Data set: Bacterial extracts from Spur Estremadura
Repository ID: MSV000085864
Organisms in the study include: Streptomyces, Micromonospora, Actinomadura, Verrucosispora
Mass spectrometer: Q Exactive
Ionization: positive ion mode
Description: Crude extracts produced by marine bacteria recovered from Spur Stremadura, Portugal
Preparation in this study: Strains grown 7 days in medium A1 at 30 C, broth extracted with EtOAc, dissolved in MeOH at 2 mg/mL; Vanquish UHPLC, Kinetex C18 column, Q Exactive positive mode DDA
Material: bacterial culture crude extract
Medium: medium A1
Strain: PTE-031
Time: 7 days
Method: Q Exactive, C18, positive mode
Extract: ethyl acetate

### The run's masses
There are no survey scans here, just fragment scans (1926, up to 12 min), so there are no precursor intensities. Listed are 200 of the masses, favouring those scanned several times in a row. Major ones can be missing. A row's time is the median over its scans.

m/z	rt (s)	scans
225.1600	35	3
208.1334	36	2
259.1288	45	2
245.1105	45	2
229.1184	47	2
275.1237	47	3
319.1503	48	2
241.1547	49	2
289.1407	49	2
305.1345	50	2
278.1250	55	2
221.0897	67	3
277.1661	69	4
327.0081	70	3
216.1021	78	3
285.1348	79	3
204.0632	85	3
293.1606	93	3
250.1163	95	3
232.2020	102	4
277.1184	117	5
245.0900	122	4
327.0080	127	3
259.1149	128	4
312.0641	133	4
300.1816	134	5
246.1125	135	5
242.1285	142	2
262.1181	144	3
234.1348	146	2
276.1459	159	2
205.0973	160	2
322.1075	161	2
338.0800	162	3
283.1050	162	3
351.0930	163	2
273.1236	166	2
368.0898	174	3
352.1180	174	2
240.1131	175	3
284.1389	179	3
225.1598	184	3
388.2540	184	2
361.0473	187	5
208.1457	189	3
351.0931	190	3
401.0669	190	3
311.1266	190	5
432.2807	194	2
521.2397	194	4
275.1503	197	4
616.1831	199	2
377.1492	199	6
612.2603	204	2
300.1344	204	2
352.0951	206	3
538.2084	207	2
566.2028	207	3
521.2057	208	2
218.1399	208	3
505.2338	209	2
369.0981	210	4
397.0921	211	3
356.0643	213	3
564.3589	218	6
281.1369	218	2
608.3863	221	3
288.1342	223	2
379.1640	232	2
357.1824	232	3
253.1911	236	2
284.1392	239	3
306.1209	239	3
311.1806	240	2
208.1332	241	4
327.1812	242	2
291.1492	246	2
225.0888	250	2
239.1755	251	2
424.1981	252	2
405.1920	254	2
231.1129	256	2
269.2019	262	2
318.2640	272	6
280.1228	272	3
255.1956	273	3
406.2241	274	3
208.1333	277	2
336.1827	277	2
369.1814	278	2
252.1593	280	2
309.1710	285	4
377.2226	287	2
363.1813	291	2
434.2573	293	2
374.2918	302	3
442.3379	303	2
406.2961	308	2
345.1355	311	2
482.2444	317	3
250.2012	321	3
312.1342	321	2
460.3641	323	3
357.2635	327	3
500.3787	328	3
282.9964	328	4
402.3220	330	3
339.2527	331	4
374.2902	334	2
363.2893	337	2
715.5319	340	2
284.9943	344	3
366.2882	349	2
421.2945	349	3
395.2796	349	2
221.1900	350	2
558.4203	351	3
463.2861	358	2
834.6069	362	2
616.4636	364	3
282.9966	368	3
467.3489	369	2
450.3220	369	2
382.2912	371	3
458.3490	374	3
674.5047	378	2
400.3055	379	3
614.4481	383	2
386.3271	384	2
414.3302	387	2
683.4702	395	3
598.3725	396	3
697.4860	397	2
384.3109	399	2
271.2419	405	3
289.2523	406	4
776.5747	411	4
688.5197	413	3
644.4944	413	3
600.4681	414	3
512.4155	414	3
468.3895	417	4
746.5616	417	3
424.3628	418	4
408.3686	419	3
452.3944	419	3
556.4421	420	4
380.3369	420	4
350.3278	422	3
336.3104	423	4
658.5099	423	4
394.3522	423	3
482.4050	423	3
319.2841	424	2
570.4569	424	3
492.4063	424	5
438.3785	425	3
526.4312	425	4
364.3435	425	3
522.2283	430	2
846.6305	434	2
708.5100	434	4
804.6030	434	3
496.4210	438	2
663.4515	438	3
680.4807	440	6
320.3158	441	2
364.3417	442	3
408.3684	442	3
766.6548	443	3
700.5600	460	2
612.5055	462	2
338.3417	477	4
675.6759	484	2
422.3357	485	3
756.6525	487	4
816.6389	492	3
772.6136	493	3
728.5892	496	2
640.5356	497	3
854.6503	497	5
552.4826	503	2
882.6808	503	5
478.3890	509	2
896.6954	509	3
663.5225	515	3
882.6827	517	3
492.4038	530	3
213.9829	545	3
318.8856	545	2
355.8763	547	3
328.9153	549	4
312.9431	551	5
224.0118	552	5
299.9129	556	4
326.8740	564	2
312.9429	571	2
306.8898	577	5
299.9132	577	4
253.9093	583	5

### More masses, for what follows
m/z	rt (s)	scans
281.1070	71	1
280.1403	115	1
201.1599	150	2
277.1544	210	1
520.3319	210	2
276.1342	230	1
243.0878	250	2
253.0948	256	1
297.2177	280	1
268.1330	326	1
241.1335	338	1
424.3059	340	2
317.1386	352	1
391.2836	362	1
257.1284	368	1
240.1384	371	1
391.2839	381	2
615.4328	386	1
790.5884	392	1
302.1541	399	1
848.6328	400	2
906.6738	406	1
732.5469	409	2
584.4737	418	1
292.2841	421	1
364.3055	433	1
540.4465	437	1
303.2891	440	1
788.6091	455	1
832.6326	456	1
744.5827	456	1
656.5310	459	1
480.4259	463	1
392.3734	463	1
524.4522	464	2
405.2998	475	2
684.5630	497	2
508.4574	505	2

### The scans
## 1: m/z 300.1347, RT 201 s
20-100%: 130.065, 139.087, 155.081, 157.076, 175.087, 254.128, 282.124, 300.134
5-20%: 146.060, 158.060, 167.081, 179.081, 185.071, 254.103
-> Tentatively O=C1C2CC3(O)c4ccccc4NC3N2C(=O)C2CCCN12 or a related isomer (C16H17N3O3, [M+H]+). (p = 0.52). Likely class: Indoles and derivatives.
Assigned peaks:
- 130.065 C9H8N+
- 139.087 C7H11N2O+
- 146.060 C9H8NO+
- 155.081 C7H11N2O2+
- 157.076 C10H9N2+
- 158.060 C10H8NO+
- 167.081 C8H11N2O2+
- 175.087 C10H11N2O+
- 179.081 C9H11N2O2+
- 185.071 C11H9N2O+
- 254.128 C15H16N3O+
- 282.124 C16H16N3O2+
- 300.134 precursor

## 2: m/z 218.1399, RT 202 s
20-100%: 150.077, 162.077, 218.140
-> Tentatively 9-methyl-N-(3-methylbut-2-enyl)purin-6-amine, CC(C)=CCNc1ncnc2c1ncn2C (C11H15N5, [M+H]+). (p = 0.51).
Chance of each structure for C11H15N5 [M+H]+:
- 9-methyl-N-(3-methylbut-2-enyl)purin-6-amine, CC(C)=CCNc1ncnc2c1ncn2C (0.51)
- CC(C)=CCNc1ncnc2c1cnn2C (0.07)
- 7-methyl-N-(3-methylbut-2-enyl)purin-6-amine, CC(C)=CCNc1ncnc2ncn(C)c12 (0.07)
- something else (0.35)
Assigned peaks:
- 150.077 C6H8N5+
- 162.077 C7H8N5+
- 218.140 precursor

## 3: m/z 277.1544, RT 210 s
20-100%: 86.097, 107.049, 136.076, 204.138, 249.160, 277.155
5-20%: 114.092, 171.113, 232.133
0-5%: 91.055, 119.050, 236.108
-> Level 2: Cyclo(Tyr-Leu) | C15H20N2O3 | [M+H]+ | CC(C)CC1NC(=O)C(Cc2ccc(O)cc2)NC1=O Regioisomers cannot be ruled out by MS2.
Assigned peaks:
- 86.097 C5H12N+
- 91.055 C7H7+
- 107.049 C7H7O+
- 114.092 C6H12NO+
- 119.050 C8H7O+
- 136.076 C8H10NO+
- 171.113 C8H15N2O2+
- 204.138 C13H18NO+
- 232.133 C14H18NO2+
- 249.160 C14H21N2O2+
- 277.155 precursor

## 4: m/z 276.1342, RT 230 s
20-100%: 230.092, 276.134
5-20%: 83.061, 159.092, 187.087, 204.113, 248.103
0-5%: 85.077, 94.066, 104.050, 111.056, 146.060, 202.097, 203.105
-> Tentatively ethyl N-(1,5-dimethyl-3-oxo-2-phenylpyrazol-4-yl)carbamate, CCOC(=O)Nc1c(C)n(C)n(-c2ccccc2)c1=O (C14H17N3O3, [M+H]+). (p = 0.67). Likely class: Azoles.
Chance of each structure for C14H17N3O3 [M+H]+:
- ethyl N-(1,5-dimethyl-3-oxo-2-phenylpyrazol-4-yl)carbamate, CCOC(=O)Nc1c(C)n(C)n(-c2ccccc2)c1=O (0.67)
- something else (0.33)
Assigned peaks:
- 83.061 C4H7N2+
- 85.077 C4H9N2+
- 94.066 C6H8N+
- 104.050 C7H6N+
- 111.056 C5H7N2O+
- 146.060 C9H8NO+
- 159.092 C10H11N2+
- 187.087 C11H11N2O+
- 202.097 C11H12N3O+
- 203.105 C11H13N3O+•
- 204.113 C11H14N3O+
- 230.092 C12H12N3O2+
- 248.103 C12H14N3O3+
- 276.134 precursor

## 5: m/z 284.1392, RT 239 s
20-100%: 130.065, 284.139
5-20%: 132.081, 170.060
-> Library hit: cyclo(L-Trp-L-Pro); C16H17N3O2; [M+H]+; C1(=O)C(Cc2c[nH]c3ccccc23)NC(=O)C2CCCN12.
Assigned peaks:
- 130.065 C9H8N+ indolylmethyl (quinolinium)
- 132.081 C9H10N+ (piece *Cc1c[nH]c2ccccc12)
- 170.060 C11H8NO+
- 284.139 precursor

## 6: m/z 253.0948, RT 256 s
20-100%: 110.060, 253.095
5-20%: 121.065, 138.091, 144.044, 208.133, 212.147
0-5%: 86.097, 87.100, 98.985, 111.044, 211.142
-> Tentatively N-[2-(1H-indol-3-yl)-2-oxoethyl]propanamide, CCC(=O)NCC(=O)c1c[nH]c2ccccc12 (C13H14N2O2, [M+Na]+). Another ion of the same compound would help confirm this. (p = 0.70).
Assigned peaks:
- 110.060 C6H8NO+
- 111.044 C6H7O2+
- 121.065 C8H9O+
- 138.091 C8H12NO+
- 144.044 C9H6NO+
- 253.095 precursor

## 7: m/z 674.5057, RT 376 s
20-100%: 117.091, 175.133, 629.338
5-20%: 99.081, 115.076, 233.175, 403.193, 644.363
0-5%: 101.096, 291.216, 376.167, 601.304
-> Tentatively PPG (11), CC(O)COC(C)COC(C)COC(C)COC(C)COC(C)COC(C)COC(C)COC(C)COC(C)COC(C)CO (C33H68O12, [M+NH4]+). (p = 0.69).
Chance of each structure for C33H68O12 [M+NH4]+:
- PPG (11), CC(O)COC(C)COC(C)COC(C)COC(C)COC(C)COC(C)COC(C)COC(C)COC(C)COC(C)CO (0.69)
- something else (0.31)
Assigned peaks:
- 99.081 C6H11O+
- 115.076 C6H11O2+
- 117.091 C6H13O2+
- 175.133 C9H19O3+
- 233.175 C12H25O4+
- 291.216 C15H31O5+

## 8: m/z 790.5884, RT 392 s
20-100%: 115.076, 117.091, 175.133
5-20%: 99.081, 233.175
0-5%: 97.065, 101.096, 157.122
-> [M+NH4]+ of C39H80O14, probably CC(O)COC(C)COC(C)COC(C)COC(C)COC(C)COC(C)COC(C)COC(C)COC(C)COC(C)COC(C)COC(C)CO. (p = 0.76).
Chance of each structure for C39H80O14 [M+NH4]+:
- CC(O)COC(C)COC(C)COC(C)COC(C)COC(C)COC(C)COC(C)COC(C)COC(C)COC(C)COC(C)COC(C)CO (0.76)
- something else (0.24)
Assigned peaks:
- 97.065 C6H9O+
- 99.081 C6H11O+
- 101.096 C6H13O+
- 115.076 C6H11O2+
- 117.091 C6H13O2+
- 175.133 C9H19O3+
- 233.175 C12H25O4+

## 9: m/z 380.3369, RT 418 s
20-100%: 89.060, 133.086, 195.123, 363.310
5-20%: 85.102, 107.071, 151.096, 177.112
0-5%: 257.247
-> [M+NH4]+ of C20H42O5; probably 3,6,9,12-Tetraoxatetracosan-1-ol, CCCCCCCCCCCCOCCOCCOCCOCCO or a near isomer. (p = 0.73).
Assigned peaks:
- 85.102 C6H13+
- 107.071 C4H11O3+
- 151.096 C6H15O4+
- 195.123 C8H19O5+
- 363.310 C20H43O5+

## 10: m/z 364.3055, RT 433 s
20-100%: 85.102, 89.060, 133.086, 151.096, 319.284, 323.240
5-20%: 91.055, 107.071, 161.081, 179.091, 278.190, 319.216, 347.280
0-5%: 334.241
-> Tentatively 2-[2-(2-dodecoxyethoxy)ethoxy]ethyl formate, CCCCCCCCCCCCOCCOCCOCCOC=O or a related isomer (C19H38O5, [M+NH4]+). (p = 0.58).
Assigned peaks:
- 85.102 C6H13+
- 91.055 C7H7+
- 107.071 C4H11O3+
- 151.096 C6H15O4+
- 161.081 C7H13O4+
- 179.091 C7H15O5+
- 319.284 C18H39O4+
- 347.280 C19H39O5+

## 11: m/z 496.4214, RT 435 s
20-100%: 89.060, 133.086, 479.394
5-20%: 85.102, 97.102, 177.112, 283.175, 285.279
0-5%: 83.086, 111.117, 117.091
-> Tentatively 3,6,9,12,15,18-Hexaoxadotriacontan-1-ol, CCCCCCCCCCCCCCOCCOCCOCCOCCOCCOCCO or a related isomer (C26H54O7, [M+NH4]+). (p = 0.59).
Assigned peaks:
- 85.102 C6H13+
- 97.102 C7H13+
- 283.175 C12H27O7+
- 479.394 C26H55O7+

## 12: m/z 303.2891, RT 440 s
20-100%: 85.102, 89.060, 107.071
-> Tentatively 2-(2-tetradecoxyethoxy)ethanol, CCCCCCCCCCCCCCOCCOCCO or a related isomer (C18H38O3, [M+H]+). (p = 0.52).
Assigned peaks:
- 85.102 C6H13+
- 107.071 C4H11O3+

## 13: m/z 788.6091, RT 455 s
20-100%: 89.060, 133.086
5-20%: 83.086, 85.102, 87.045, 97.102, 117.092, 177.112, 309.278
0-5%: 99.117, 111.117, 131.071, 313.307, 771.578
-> Tentatively CCCCCCCCCCCCCCCCOCCOCCOCCOCCOCCOCCOCCOCCOCCOCCOCCOCCO or a related isomer (C40H82O13, [M+NH4]+). (p = 0.52).
Chance of each structure for C40H82O13 [M+NH4]+:
- CCCCCCCCCCCCCCCCOCCOCCOCCOCCOCCOCCOCCOCCOCCOCCOCCOCCO (0.38)
- CCCCCCCCC(CCCCCC)COCCOCCOCCOCCOCCOCCOCCOCCOCCOCCOCCOCCO (0.05)
- CCCCCCCCCCCCC(CC)COCCOCCOCCOCCOCCOCCOCCOCCOCCOCCOCCOCCO (0.04)
- something else (0.53)
Assigned peaks:
- 83.086 C6H11+
- 85.102 C6H13+
- 87.045 C4H7O2+
- 89.060 C4H9O2+
- 97.102 C7H13+
- 117.092 C6H13O2+
- 131.071 C6H11O3+
- 133.086 C6H13O3+
- 177.112 C8H17O4+
- 309.278 C20H37O2+

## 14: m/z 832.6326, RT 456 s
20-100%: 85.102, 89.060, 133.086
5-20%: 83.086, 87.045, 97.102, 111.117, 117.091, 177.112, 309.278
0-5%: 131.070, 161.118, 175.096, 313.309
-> Tentatively CCCCCCCCCCCCCCCCOCCOCCOCCOCCOCCOCCOCCOCCOCCOCCOCCOCCOCCO or a related isomer (C42H86O14, [M+NH4]+). (p = 0.51).
Assigned peaks:
- 83.086 C6H11+
- 85.102 C6H13+
- 87.045 C4H7O2+
- 89.060 C4H9O2+
- 97.102 C7H13+
- 111.117 C8H15+
- 117.091 C6H13O2+
- 131.070 C6H11O3+
- 133.086 C6H13O3+
- 161.118 C8H17O3+
- 177.112 C8H17O4+
- 309.278 C20H37O2+
- 313.309 C20H41O2+

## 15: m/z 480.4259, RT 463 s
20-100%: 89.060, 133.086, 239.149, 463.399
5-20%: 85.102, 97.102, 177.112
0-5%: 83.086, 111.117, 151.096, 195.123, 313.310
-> Tentatively 2-[2-[2-[2-(2-hexadecoxyethoxy)ethoxy]ethoxy]ethoxy]ethanol, CCCCCCCCCCCCCCCCOCCOCCOCCOCCOCCO or a related isomer (C26H54O6, [M+NH4]+). (p = 0.69).
Assigned peaks:
- 83.086 C6H11+
- 85.102 C6H13+
- 97.102 C7H13+
- 151.096 C6H15O4+
- 239.149 C10H23O6+
- 463.399 C26H55O6+

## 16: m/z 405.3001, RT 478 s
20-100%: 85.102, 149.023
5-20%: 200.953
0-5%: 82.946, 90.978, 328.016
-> Tentatively 2-O-(6-methylheptyl) 1-O-nonyl benzene-1,2-dicarboxylate, CCCCCCCCCOC(=O)c1ccccc1C(=O)OCCCCCC(C)C or a related isomer (C25H40O4, [M+H]+). (p = 0.52). Likely class: Benzene and substituted derivatives.
Assigned peaks:
- 85.102 C6H13+
- 149.023 C8H5O3+

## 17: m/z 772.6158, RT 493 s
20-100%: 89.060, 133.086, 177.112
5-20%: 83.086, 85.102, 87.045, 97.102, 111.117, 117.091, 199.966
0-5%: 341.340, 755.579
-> [M+NH4]+ of C40H82O12; probably CCCCCCCCCCCCCCCCCCOCCOCCOCCOCCOCCOCCOCCOCCOCCOCCOCCO or a near isomer. (p = 0.71).
Assigned peaks:
- 83.086 C6H11+
- 85.102 C6H13+
- 87.045 C4H7O2+
- 89.060 C4H9O2+
- 97.102 C7H13+
- 111.117 C8H15+
- 117.091 C6H13O2+
- 133.086 C6H13O3+
- 177.112 C8H17O4+
- 341.340 C22H45O2+

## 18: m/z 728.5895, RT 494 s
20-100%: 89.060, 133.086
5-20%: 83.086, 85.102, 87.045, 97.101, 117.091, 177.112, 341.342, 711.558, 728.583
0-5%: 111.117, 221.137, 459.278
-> Tentatively CCCCCCCCCCCCCCCCCCOCCOCCOCCOCCOCCOCCOCCOCCOCCOCCO or a related isomer (C38H78O11, [M+NH4]+). (p = 0.53). Likely class: Organooxygen compounds.
Assigned peaks:
- 83.086 C6H11+
- 85.102 C6H13+
- 87.045 C4H7O2+
- 97.101 C7H13+
- 117.091 C6H13O2+
- 341.342 C22H45O2+
- 711.558 C38H79O11+
- 728.583 precursor

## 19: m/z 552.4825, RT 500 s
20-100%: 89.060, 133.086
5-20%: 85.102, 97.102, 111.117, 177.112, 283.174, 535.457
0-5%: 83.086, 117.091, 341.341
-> Tentatively CCCCCCCCCCCCCCCCCCOCCOCCOCCOCCOCCOCCO or a related isomer (C30H62O7, [M+NH4]+). (p = 0.64).
Assigned peaks:
- 83.086 C6H11+
- 85.102 C6H13+
- 97.102 C7H13+
- 111.117 C8H15+
- 283.174 C12H27O7+
- 535.457 C30H63O7+

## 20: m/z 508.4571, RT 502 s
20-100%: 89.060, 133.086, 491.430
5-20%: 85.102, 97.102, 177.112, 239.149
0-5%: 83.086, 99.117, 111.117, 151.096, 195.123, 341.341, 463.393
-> Tentatively 2-[2-[2-[2-(2-octadecoxyethoxy)ethoxy]ethoxy]ethoxy]ethanol, CCCCCCCCCCCCCCCCCCOCCOCCOCCOCCOCCO or a related isomer (C28H58O6, [M+NH4]+). (p = 0.60).
Assigned peaks:
- 85.102 C6H13+
- 97.102 C7H13+
- 239.149 C10H23O6+
- 491.430 C28H59O6+

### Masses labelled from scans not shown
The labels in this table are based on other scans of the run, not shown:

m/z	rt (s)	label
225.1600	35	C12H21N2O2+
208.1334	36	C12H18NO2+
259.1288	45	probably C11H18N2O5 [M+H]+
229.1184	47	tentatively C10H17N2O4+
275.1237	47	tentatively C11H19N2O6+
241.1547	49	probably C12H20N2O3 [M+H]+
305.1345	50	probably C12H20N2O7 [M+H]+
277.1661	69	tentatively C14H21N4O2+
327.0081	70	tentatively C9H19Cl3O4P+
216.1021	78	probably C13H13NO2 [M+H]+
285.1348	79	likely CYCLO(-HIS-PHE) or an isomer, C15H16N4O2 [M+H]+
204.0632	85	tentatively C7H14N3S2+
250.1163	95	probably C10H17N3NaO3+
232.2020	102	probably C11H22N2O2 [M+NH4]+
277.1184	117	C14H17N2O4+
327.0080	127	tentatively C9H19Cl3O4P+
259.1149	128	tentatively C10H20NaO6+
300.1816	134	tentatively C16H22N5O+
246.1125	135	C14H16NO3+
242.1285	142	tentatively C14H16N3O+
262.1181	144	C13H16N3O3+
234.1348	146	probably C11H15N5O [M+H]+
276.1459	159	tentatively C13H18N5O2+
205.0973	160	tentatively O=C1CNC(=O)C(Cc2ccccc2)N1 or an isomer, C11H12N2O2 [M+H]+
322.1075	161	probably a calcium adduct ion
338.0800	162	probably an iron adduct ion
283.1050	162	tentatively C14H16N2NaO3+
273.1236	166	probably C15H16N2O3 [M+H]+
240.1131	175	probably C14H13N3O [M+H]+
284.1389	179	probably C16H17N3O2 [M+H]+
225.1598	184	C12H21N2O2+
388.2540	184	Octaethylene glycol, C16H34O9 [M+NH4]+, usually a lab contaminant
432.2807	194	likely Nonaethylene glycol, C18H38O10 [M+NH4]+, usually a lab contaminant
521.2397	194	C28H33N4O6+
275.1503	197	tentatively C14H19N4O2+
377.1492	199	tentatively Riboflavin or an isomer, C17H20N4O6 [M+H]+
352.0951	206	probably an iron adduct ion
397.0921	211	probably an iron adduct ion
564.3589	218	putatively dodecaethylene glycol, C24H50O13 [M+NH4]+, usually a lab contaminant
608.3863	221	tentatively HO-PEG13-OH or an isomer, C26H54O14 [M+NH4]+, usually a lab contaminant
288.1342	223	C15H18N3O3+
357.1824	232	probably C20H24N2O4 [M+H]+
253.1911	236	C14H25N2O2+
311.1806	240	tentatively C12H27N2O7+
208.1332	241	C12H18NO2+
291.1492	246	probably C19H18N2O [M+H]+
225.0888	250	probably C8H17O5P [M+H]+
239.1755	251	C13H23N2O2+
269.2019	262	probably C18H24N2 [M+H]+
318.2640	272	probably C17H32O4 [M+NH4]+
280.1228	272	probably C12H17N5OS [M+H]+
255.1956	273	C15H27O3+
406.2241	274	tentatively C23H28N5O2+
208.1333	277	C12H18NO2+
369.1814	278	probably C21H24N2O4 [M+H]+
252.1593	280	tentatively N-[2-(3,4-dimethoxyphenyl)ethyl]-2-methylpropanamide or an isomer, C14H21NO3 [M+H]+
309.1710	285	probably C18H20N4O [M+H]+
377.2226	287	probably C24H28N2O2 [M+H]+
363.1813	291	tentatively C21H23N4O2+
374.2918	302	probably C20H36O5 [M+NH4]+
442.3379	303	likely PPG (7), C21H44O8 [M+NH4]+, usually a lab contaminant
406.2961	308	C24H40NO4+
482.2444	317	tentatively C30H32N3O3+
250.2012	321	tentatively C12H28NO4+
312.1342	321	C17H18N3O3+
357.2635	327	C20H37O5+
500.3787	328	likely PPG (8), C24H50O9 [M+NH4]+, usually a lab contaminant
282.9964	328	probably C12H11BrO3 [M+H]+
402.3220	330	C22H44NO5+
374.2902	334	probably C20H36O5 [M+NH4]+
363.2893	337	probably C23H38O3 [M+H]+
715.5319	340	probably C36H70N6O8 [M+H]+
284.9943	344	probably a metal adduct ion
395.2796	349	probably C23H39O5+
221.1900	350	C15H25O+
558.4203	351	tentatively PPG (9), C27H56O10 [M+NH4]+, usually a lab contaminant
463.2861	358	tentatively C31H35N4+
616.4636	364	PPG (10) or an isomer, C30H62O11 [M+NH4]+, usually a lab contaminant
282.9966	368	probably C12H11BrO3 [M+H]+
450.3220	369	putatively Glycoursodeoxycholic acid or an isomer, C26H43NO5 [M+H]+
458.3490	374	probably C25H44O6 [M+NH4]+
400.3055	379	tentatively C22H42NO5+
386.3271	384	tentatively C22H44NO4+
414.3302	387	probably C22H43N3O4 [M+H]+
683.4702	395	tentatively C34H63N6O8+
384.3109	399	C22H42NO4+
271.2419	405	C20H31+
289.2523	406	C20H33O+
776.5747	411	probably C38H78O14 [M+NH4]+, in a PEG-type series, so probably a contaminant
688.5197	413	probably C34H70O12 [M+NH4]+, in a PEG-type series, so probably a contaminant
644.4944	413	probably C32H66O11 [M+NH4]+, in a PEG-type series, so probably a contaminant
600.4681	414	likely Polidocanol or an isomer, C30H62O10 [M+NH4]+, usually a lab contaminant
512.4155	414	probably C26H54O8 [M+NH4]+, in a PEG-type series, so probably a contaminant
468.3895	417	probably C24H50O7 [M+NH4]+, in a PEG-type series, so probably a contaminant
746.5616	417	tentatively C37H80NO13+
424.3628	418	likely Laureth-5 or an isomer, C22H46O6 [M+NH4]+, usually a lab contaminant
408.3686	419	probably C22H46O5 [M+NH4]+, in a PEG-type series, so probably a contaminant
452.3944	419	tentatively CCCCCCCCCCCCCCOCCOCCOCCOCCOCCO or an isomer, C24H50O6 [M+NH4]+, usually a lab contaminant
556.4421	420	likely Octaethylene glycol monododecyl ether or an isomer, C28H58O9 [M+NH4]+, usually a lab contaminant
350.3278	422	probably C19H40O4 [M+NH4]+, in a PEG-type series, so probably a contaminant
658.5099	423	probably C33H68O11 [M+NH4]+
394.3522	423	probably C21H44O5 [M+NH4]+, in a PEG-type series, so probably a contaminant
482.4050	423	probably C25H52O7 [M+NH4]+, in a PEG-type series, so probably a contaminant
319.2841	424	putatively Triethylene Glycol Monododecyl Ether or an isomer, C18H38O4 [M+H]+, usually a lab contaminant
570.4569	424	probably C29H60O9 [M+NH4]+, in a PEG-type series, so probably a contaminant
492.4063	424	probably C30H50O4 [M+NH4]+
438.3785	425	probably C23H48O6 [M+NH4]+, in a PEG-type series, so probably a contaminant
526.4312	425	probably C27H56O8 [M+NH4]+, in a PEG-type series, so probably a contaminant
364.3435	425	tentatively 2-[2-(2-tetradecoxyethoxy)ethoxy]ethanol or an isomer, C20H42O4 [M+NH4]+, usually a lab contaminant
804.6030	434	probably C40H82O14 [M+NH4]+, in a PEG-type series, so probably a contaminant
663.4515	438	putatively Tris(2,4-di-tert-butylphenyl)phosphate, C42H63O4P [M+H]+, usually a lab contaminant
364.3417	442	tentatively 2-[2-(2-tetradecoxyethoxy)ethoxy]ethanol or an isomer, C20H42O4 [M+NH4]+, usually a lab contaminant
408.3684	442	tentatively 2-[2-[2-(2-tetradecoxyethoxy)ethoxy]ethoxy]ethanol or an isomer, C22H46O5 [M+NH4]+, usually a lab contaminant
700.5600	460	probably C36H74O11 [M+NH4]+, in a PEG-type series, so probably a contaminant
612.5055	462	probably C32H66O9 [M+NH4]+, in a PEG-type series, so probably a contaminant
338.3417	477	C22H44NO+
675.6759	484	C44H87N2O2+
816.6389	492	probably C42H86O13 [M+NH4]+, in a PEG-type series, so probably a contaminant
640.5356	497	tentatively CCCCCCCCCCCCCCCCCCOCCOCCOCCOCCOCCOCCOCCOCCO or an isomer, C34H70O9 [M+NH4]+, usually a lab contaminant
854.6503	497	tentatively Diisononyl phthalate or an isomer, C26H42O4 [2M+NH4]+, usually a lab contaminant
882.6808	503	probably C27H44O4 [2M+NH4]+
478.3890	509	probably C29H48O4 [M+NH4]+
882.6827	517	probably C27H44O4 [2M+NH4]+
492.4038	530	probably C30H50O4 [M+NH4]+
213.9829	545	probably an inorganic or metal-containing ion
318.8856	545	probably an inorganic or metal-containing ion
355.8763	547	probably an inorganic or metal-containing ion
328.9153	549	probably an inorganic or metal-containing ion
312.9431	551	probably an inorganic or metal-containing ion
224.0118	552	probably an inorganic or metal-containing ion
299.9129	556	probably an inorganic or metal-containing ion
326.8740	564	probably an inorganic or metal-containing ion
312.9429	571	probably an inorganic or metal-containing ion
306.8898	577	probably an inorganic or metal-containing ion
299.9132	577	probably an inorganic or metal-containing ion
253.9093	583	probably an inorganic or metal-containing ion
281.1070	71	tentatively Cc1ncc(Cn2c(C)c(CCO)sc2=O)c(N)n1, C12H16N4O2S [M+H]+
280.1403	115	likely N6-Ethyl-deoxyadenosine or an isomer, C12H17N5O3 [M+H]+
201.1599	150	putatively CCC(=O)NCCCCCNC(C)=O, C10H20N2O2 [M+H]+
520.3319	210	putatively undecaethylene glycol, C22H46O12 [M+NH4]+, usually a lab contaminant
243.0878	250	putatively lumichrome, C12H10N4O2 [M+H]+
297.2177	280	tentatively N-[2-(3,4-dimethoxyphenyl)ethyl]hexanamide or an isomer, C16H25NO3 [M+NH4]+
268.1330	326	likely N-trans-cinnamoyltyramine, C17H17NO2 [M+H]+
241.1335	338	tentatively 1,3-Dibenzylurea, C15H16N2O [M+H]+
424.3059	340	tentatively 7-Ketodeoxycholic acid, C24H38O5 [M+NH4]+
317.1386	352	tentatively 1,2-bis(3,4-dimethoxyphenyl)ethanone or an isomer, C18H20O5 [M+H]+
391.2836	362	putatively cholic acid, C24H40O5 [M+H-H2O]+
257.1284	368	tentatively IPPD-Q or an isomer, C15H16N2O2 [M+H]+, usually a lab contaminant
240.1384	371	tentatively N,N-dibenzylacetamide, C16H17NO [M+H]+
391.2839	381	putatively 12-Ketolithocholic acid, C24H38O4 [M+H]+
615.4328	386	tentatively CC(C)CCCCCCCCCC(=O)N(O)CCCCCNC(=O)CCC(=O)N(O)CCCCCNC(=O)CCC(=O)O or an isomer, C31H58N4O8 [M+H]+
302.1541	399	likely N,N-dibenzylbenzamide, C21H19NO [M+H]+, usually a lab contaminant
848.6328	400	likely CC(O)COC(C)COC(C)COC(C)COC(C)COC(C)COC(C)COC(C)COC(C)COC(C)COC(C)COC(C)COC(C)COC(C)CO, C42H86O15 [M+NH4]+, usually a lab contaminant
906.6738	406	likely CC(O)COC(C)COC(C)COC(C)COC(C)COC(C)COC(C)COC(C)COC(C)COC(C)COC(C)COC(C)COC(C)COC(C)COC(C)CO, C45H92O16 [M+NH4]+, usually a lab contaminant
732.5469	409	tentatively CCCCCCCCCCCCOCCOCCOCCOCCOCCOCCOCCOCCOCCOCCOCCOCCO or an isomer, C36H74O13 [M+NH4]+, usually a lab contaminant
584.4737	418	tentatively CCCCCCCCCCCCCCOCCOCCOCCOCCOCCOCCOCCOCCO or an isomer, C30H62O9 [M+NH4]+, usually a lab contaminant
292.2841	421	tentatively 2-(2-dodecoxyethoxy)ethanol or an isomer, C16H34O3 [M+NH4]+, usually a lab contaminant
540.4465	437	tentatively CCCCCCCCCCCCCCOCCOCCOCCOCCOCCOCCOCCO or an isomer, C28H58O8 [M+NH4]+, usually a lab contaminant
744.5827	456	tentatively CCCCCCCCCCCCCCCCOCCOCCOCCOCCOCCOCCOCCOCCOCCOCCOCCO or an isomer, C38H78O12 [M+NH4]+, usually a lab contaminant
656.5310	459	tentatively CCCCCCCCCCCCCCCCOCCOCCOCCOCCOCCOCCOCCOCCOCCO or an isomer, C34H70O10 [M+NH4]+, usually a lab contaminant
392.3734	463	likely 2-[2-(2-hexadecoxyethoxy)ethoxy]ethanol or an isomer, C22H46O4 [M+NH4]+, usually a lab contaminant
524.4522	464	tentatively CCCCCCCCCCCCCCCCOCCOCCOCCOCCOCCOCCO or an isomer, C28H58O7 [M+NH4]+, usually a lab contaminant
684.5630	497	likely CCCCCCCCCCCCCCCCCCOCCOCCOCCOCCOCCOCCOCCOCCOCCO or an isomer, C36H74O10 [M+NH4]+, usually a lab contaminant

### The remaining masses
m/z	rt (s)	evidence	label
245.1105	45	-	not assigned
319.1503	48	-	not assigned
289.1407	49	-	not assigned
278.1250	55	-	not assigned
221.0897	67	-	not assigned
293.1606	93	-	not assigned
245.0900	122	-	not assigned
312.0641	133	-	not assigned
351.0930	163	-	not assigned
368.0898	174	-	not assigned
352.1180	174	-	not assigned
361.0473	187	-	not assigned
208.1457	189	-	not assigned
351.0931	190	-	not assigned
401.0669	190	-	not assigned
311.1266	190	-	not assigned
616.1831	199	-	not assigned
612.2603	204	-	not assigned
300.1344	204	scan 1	tentatively O=C1C2CC3(O)c4ccccc4NC3N2C(=O)C2CCCN12 or an isomer, C16H17N3O3 [M+H]+
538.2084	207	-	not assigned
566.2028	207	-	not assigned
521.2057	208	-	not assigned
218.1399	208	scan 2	tentatively 9-methyl-N-(3-methylbut-2-enyl)purin-6-amine, C11H15N5 [M+H]+
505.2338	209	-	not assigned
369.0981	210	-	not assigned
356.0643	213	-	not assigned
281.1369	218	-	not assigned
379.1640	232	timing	probably [M+Na]+ of the molecule that gives 357.1824 (C20H24N2O4)
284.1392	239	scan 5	putatively cyclo(L-Trp-L-Pro), C16H17N3O2 [M+H]+
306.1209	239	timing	probably [M+Na]+ of the molecule that gives 284.1392 (putatively cyclo(L-Trp-L-Pro))
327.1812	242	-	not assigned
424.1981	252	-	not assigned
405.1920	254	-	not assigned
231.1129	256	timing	probably [M+H]+ of the molecule that gives 253.0948 (tentatively N-[2-(1H-indol-3-yl)-2-oxoethyl]propanamide)
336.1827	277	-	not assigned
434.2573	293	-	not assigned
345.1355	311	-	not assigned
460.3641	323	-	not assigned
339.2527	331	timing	probably [M+H-H2O]+ of the molecule that gives 374.2902 (C20H36O5)
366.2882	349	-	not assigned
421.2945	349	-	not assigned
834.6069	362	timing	probably [2M+NH4]+ of the molecule that gives 391.2836 (putatively cholic acid)
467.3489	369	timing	probably [M+NH4]+ of the molecule that gives 450.3220 (putatively Glycoursodeoxycholic acid or an isomer)
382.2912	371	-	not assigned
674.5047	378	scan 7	tentatively PPG (11), C33H68O12 [M+NH4]+, usually a lab contaminant
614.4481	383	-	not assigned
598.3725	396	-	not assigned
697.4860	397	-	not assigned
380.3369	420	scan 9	likely 3,6,9,12-Tetraoxatetracosan-1-ol or an isomer, C20H42O5 [M+NH4]+, usually a lab contaminant
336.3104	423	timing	probably [M+NH4]+ of the molecule that gives 319.2841 (putatively Triethylene Glycol Monododecyl Ether or an isomer), usually a lab contaminant
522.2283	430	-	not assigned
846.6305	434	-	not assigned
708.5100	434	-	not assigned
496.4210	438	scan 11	tentatively 3,6,9,12,15,18-Hexaoxadotriacontan-1-ol or an isomer, C26H54O7 [M+NH4]+, usually a lab contaminant
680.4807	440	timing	probably [M+NH4]+ of the molecule that gives 663.4515 (putatively Tris(2,4-di-tert-butylphenyl)phosphate), usually a lab contaminant
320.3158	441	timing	probably [M+NH4]+ of the molecule that gives 303.2891 (tentatively 2-(2-tetradecoxyethoxy)ethanol or an isomer), usually a lab contaminant
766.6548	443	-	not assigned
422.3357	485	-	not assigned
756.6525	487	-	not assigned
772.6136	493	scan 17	likely CCCCCCCCCCCCCCCCCCOCCOCCOCCOCCOCCOCCOCCOCCOCCOCCOCCO or an isomer, C40H82O12 [M+NH4]+, usually a lab contaminant
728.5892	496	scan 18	tentatively CCCCCCCCCCCCCCCCCCOCCOCCOCCOCCOCCOCCOCCOCCOCCOCCO or an isomer, C38H78O11 [M+NH4]+, usually a lab contaminant
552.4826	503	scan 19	tentatively CCCCCCCCCCCCCCCCCCOCCOCCOCCOCCOCCOCCO or an isomer, C30H62O7 [M+NH4]+, usually a lab contaminant
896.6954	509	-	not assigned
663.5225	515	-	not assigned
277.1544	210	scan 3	putatively Cyclo(Tyr-Leu) or an isomer, C15H20N2O3 [M+H]+
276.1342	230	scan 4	tentatively ethyl N-(1,5-dimethyl-3-oxo-2-phenylpyrazol-4-yl)carbamate, C14H17N3O3 [M+H]+
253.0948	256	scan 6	tentatively N-[2-(1H-indol-3-yl)-2-oxoethyl]propanamide, C13H14N2O2 [M+Na]+
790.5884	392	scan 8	likely CC(O)COC(C)COC(C)COC(C)COC(C)COC(C)COC(C)COC(C)COC(C)COC(C)COC(C)COC(C)COC(C)CO, C39H80O14 [M+NH4]+, usually a lab contaminant
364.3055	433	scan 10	tentatively 2-[2-(2-dodecoxyethoxy)ethoxy]ethyl formate or an isomer, C19H38O5 [M+NH4]+, usually a lab contaminant
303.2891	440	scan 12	tentatively 2-(2-tetradecoxyethoxy)ethanol or an isomer, C18H38O3 [M+H]+, usually a lab contaminant
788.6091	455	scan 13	tentatively CCCCCCCCCCCCCCCCOCCOCCOCCOCCOCCOCCOCCOCCOCCOCCOCCOCCO or an isomer, C40H82O13 [M+NH4]+, usually a lab contaminant
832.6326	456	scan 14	tentatively CCCCCCCCCCCCCCCCOCCOCCOCCOCCOCCOCCOCCOCCOCCOCCOCCOCCOCCO or an isomer, C42H86O14 [M+NH4]+, usually a lab contaminant
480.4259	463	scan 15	tentatively 2-[2-[2-[2-(2-hexadecoxyethoxy)ethoxy]ethoxy]ethoxy]ethanol or an isomer, C26H54O6 [M+NH4]+, usually a lab contaminant
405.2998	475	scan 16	tentatively 2-O-(6-methylheptyl) 1-O-nonyl benzene-1,2-dicarboxylate or an isomer, C25H40O4 [M+H]+, usually a lab contaminant
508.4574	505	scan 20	tentatively 2-[2-[2-[2-(2-octadecoxyethoxy)ethoxy]ethoxy]ethoxy]ethanol or an isomer, C28H58O6 [M+NH4]+, usually a lab contaminant

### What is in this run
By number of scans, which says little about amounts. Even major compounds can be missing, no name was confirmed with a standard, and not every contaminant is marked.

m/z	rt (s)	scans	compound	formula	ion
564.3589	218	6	putatively dodecaethylene glycol, usually a lab contaminant	C24H50O13	[M+NH4]+
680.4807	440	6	putatively Tris(2,4-di-tert-butylphenyl)phosphate, usually a lab contaminant	C42H63O4P	probably [M+NH4]+
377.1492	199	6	tentatively Riboflavin or an isomer	C17H20N4O6	[M+H]+
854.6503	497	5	tentatively Diisononyl phthalate or an isomer, usually a lab contaminant	C26H42O4	[2M+NH4]+
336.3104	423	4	putatively Triethylene Glycol Monododecyl Ether or an isomer, usually a lab contaminant	C18H38O4	probably [M+NH4]+
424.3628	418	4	likely Laureth-5 or an isomer, usually a lab contaminant	C22H46O6	[M+NH4]+
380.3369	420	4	likely 3,6,9,12-Tetraoxatetracosan-1-ol or an isomer, usually a lab contaminant	C20H42O5	[M+NH4]+
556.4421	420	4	likely Octaethylene glycol monododecyl ether or an isomer, usually a lab contaminant	C28H58O9	[M+NH4]+
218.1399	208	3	tentatively 9-methyl-N-(3-methylbut-2-enyl)purin-6-amine	C11H15N5	[M+H]+
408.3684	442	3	tentatively 2-[2-[2-(2-tetradecoxyethoxy)ethoxy]ethoxy]ethanol or an isomer, usually a lab contaminant	C22H46O5	[M+NH4]+
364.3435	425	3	tentatively 2-[2-(2-tetradecoxyethoxy)ethoxy]ethanol or an isomer, usually a lab contaminant	C20H42O4	[M+NH4]+
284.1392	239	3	putatively cyclo(L-Trp-L-Pro)	C16H17N3O2	[M+H]+
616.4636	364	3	PPG (10) or an isomer, usually a lab contaminant	C30H62O11	[M+NH4]+
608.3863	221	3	tentatively HO-PEG13-OH or an isomer, usually a lab contaminant	C26H54O14	[M+NH4]+
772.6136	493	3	likely CCCCCCCCCCCCCCCCCCOCCOCCOCCOCCOCCOCCOCCOCCOCCOCCOCCO or an isomer, usually a lab contaminant	C40H82O12	[M+NH4]+
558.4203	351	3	tentatively PPG (9), usually a lab contaminant	C27H56O10	[M+NH4]+
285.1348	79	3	likely CYCLO(-HIS-PHE) or an isomer	C15H16N4O2	[M+H]+
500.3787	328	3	likely PPG (8), usually a lab contaminant	C24H50O9	[M+NH4]+
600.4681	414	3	likely Polidocanol or an isomer, usually a lab contaminant	C30H62O10	[M+NH4]+
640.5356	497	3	tentatively CCCCCCCCCCCCCCCCCCOCCOCCOCCOCCOCCOCCOCCOCCO or an isomer, usually a lab contaminant	C34H70O9	[M+NH4]+
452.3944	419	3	tentatively CCCCCCCCCCCCCCOCCOCCOCCOCCOCCO or an isomer, usually a lab contaminant	C24H50O6	[M+NH4]+
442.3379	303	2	likely PPG (7), usually a lab contaminant	C21H44O8	[M+NH4]+
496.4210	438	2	tentatively 3,6,9,12,15,18-Hexaoxadotriacontan-1-ol or an isomer, usually a lab contaminant	C26H54O7	[M+NH4]+
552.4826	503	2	tentatively CCCCCCCCCCCCCCCCCCOCCOCCOCCOCCOCCOCCO or an isomer, usually a lab contaminant	C30H62O7	[M+NH4]+
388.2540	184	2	Octaethylene glycol, usually a lab contaminant	C16H34O9	[M+NH4]+
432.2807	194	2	likely Nonaethylene glycol, usually a lab contaminant	C18H38O10	[M+NH4]+
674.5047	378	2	tentatively PPG (11), usually a lab contaminant	C33H68O12	[M+NH4]+
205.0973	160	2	tentatively O=C1CNC(=O)C(Cc2ccccc2)N1 or an isomer	C11H12N2O2	[M+H]+
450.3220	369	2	putatively Glycoursodeoxycholic acid or an isomer	C26H43NO5	[M+H]+
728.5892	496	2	tentatively CCCCCCCCCCCCCCCCCCOCCOCCOCCOCCOCCOCCOCCOCCOCCOCCO or an isomer, usually a lab contaminant	C38H78O11	[M+NH4]+
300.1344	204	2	tentatively O=C1C2CC3(O)c4ccccc4NC3N2C(=O)C2CCCN12 or an isomer	C16H17N3O3	[M+H]+
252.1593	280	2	tentatively N-[2-(3,4-dimethoxyphenyl)ethyl]-2-methylpropanamide or an isomer	C14H21NO3	[M+H]+
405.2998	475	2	tentatively 2-O-(6-methylheptyl) 1-O-nonyl benzene-1,2-dicarboxylate or an isomer, usually a lab contaminant	C25H40O4	[M+H]+
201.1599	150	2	putatively CCC(=O)NCCCCCNC(C)=O	C10H20N2O2	[M+H]+
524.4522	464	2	tentatively CCCCCCCCCCCCCCCCOCCOCCOCCOCCOCCOCCO or an isomer, usually a lab contaminant	C28H58O7	[M+NH4]+
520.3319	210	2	putatively undecaethylene glycol, usually a lab contaminant	C22H46O12	[M+NH4]+
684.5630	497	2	likely CCCCCCCCCCCCCCCCCCOCCOCCOCCOCCOCCOCCOCCOCCOCCO or an isomer, usually a lab contaminant	C36H74O10	[M+NH4]+
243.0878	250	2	putatively lumichrome	C12H10N4O2	[M+H]+
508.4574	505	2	tentatively 2-[2-[2-[2-(2-octadecoxyethoxy)ethoxy]ethoxy]ethoxy]ethanol or an isomer, usually a lab contaminant	C28H58O6	[M+NH4]+
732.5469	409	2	tentatively CCCCCCCCCCCCOCCOCCOCCOCCOCCOCCOCCOCCOCCOCCOCCOCCO or an isomer, usually a lab contaminant	C36H74O13	[M+NH4]+
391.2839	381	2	putatively 12-Ketolithocholic acid	C24H38O4	[M+H]+
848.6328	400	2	likely CC(O)COC(C)COC(C)COC(C)COC(C)COC(C)COC(C)COC(C)COC(C)COC(C)COC(C)COC(C)COC(C)COC(C)CO, usually a lab contaminant	C42H86O15	[M+NH4]+
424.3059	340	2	tentatively 7-Ketodeoxycholic acid	C24H38O5	[M+NH4]+
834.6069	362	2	putatively cholic acid	C24H40O5	probably [2M+NH4]+
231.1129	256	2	tentatively N-[2-(1H-indol-3-yl)-2-oxoethyl]propanamide	C13H14N2O2	probably [M+H]+
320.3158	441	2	tentatively 2-(2-tetradecoxyethoxy)ethanol or an isomer, usually a lab contaminant	C18H38O3	probably [M+NH4]+
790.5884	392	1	likely CC(O)COC(C)COC(C)COC(C)COC(C)COC(C)COC(C)COC(C)COC(C)COC(C)COC(C)COC(C)COC(C)CO, usually a lab contaminant	C39H80O14	[M+NH4]+
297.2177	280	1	tentatively N-[2-(3,4-dimethoxyphenyl)ethyl]hexanamide or an isomer	C16H25NO3	[M+NH4]+
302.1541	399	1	likely N,N-dibenzylbenzamide, usually a lab contaminant	C21H19NO	[M+H]+
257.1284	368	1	tentatively IPPD-Q or an isomer, usually a lab contaminant	C15H16N2O2	[M+H]+
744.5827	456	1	tentatively CCCCCCCCCCCCCCCCOCCOCCOCCOCCOCCOCCOCCOCCOCCOCCOCCO or an isomer, usually a lab contaminant	C38H78O12	[M+NH4]+
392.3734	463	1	likely 2-[2-(2-hexadecoxyethoxy)ethoxy]ethanol or an isomer, usually a lab contaminant	C22H46O4	[M+NH4]+
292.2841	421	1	tentatively 2-(2-dodecoxyethoxy)ethanol or an isomer, usually a lab contaminant	C16H34O3	[M+NH4]+
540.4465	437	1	tentatively CCCCCCCCCCCCCCOCCOCCOCCOCCOCCOCCOCCO or an isomer, usually a lab contaminant	C28H58O8	[M+NH4]+
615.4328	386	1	tentatively CC(C)CCCCCCCCCC(=O)N(O)CCCCCNC(=O)CCC(=O)N(O)CCCCCNC(=O)CCC(=O)O or an isomer	C31H58N4O8	[M+H]+
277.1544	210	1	putatively Cyclo(Tyr-Leu) or an isomer	C15H20N2O3	[M+H]+
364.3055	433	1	tentatively 2-[2-(2-dodecoxyethoxy)ethoxy]ethyl formate or an isomer, usually a lab contaminant	C19H38O5	[M+NH4]+
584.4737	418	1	tentatively CCCCCCCCCCCCCCOCCOCCOCCOCCOCCOCCOCCOCCO or an isomer, usually a lab contaminant	C30H62O9	[M+NH4]+
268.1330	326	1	likely N-trans-cinnamoyltyramine	C17H17NO2	[M+H]+
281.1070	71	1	tentatively Cc1ncc(Cn2c(C)c(CCO)sc2=O)c(N)n1	C12H16N4O2S	[M+H]+
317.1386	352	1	tentatively 1,2-bis(3,4-dimethoxyphenyl)ethanone or an isomer	C18H20O5	[M+H]+
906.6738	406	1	likely CC(O)COC(C)COC(C)COC(C)COC(C)COC(C)COC(C)COC(C)COC(C)COC(C)COC(C)COC(C)COC(C)COC(C)COC(C)CO, usually a lab contaminant	C45H92O16	[M+NH4]+
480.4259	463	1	tentatively 2-[2-[2-[2-(2-hexadecoxyethoxy)ethoxy]ethoxy]ethoxy]ethanol or an isomer, usually a lab contaminant	C26H54O6	[M+NH4]+
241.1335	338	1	tentatively 1,3-Dibenzylurea	C15H16N2O	[M+H]+
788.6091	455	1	tentatively CCCCCCCCCCCCCCCCOCCOCCOCCOCCOCCOCCOCCOCCOCCOCCOCCOCCO or an isomer, usually a lab contaminant	C40H82O13	[M+NH4]+
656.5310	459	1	tentatively CCCCCCCCCCCCCCCCOCCOCCOCCOCCOCCOCCOCCOCCOCCO or an isomer, usually a lab contaminant	C34H70O10	[M+NH4]+
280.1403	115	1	likely N6-Ethyl-deoxyadenosine or an isomer	C12H17N5O3	[M+H]+
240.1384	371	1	tentatively N,N-dibenzylacetamide	C16H17NO	[M+H]+
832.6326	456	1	tentatively CCCCCCCCCCCCCCCCOCCOCCOCCOCCOCCOCCOCCOCCOCCOCCOCCOCCOCCO or an isomer, usually a lab contaminant	C42H86O14	[M+NH4]+
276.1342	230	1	tentatively ethyl N-(1,5-dimethyl-3-oxo-2-phenylpyrazol-4-yl)carbamate	C14H17N3O3	[M+H]+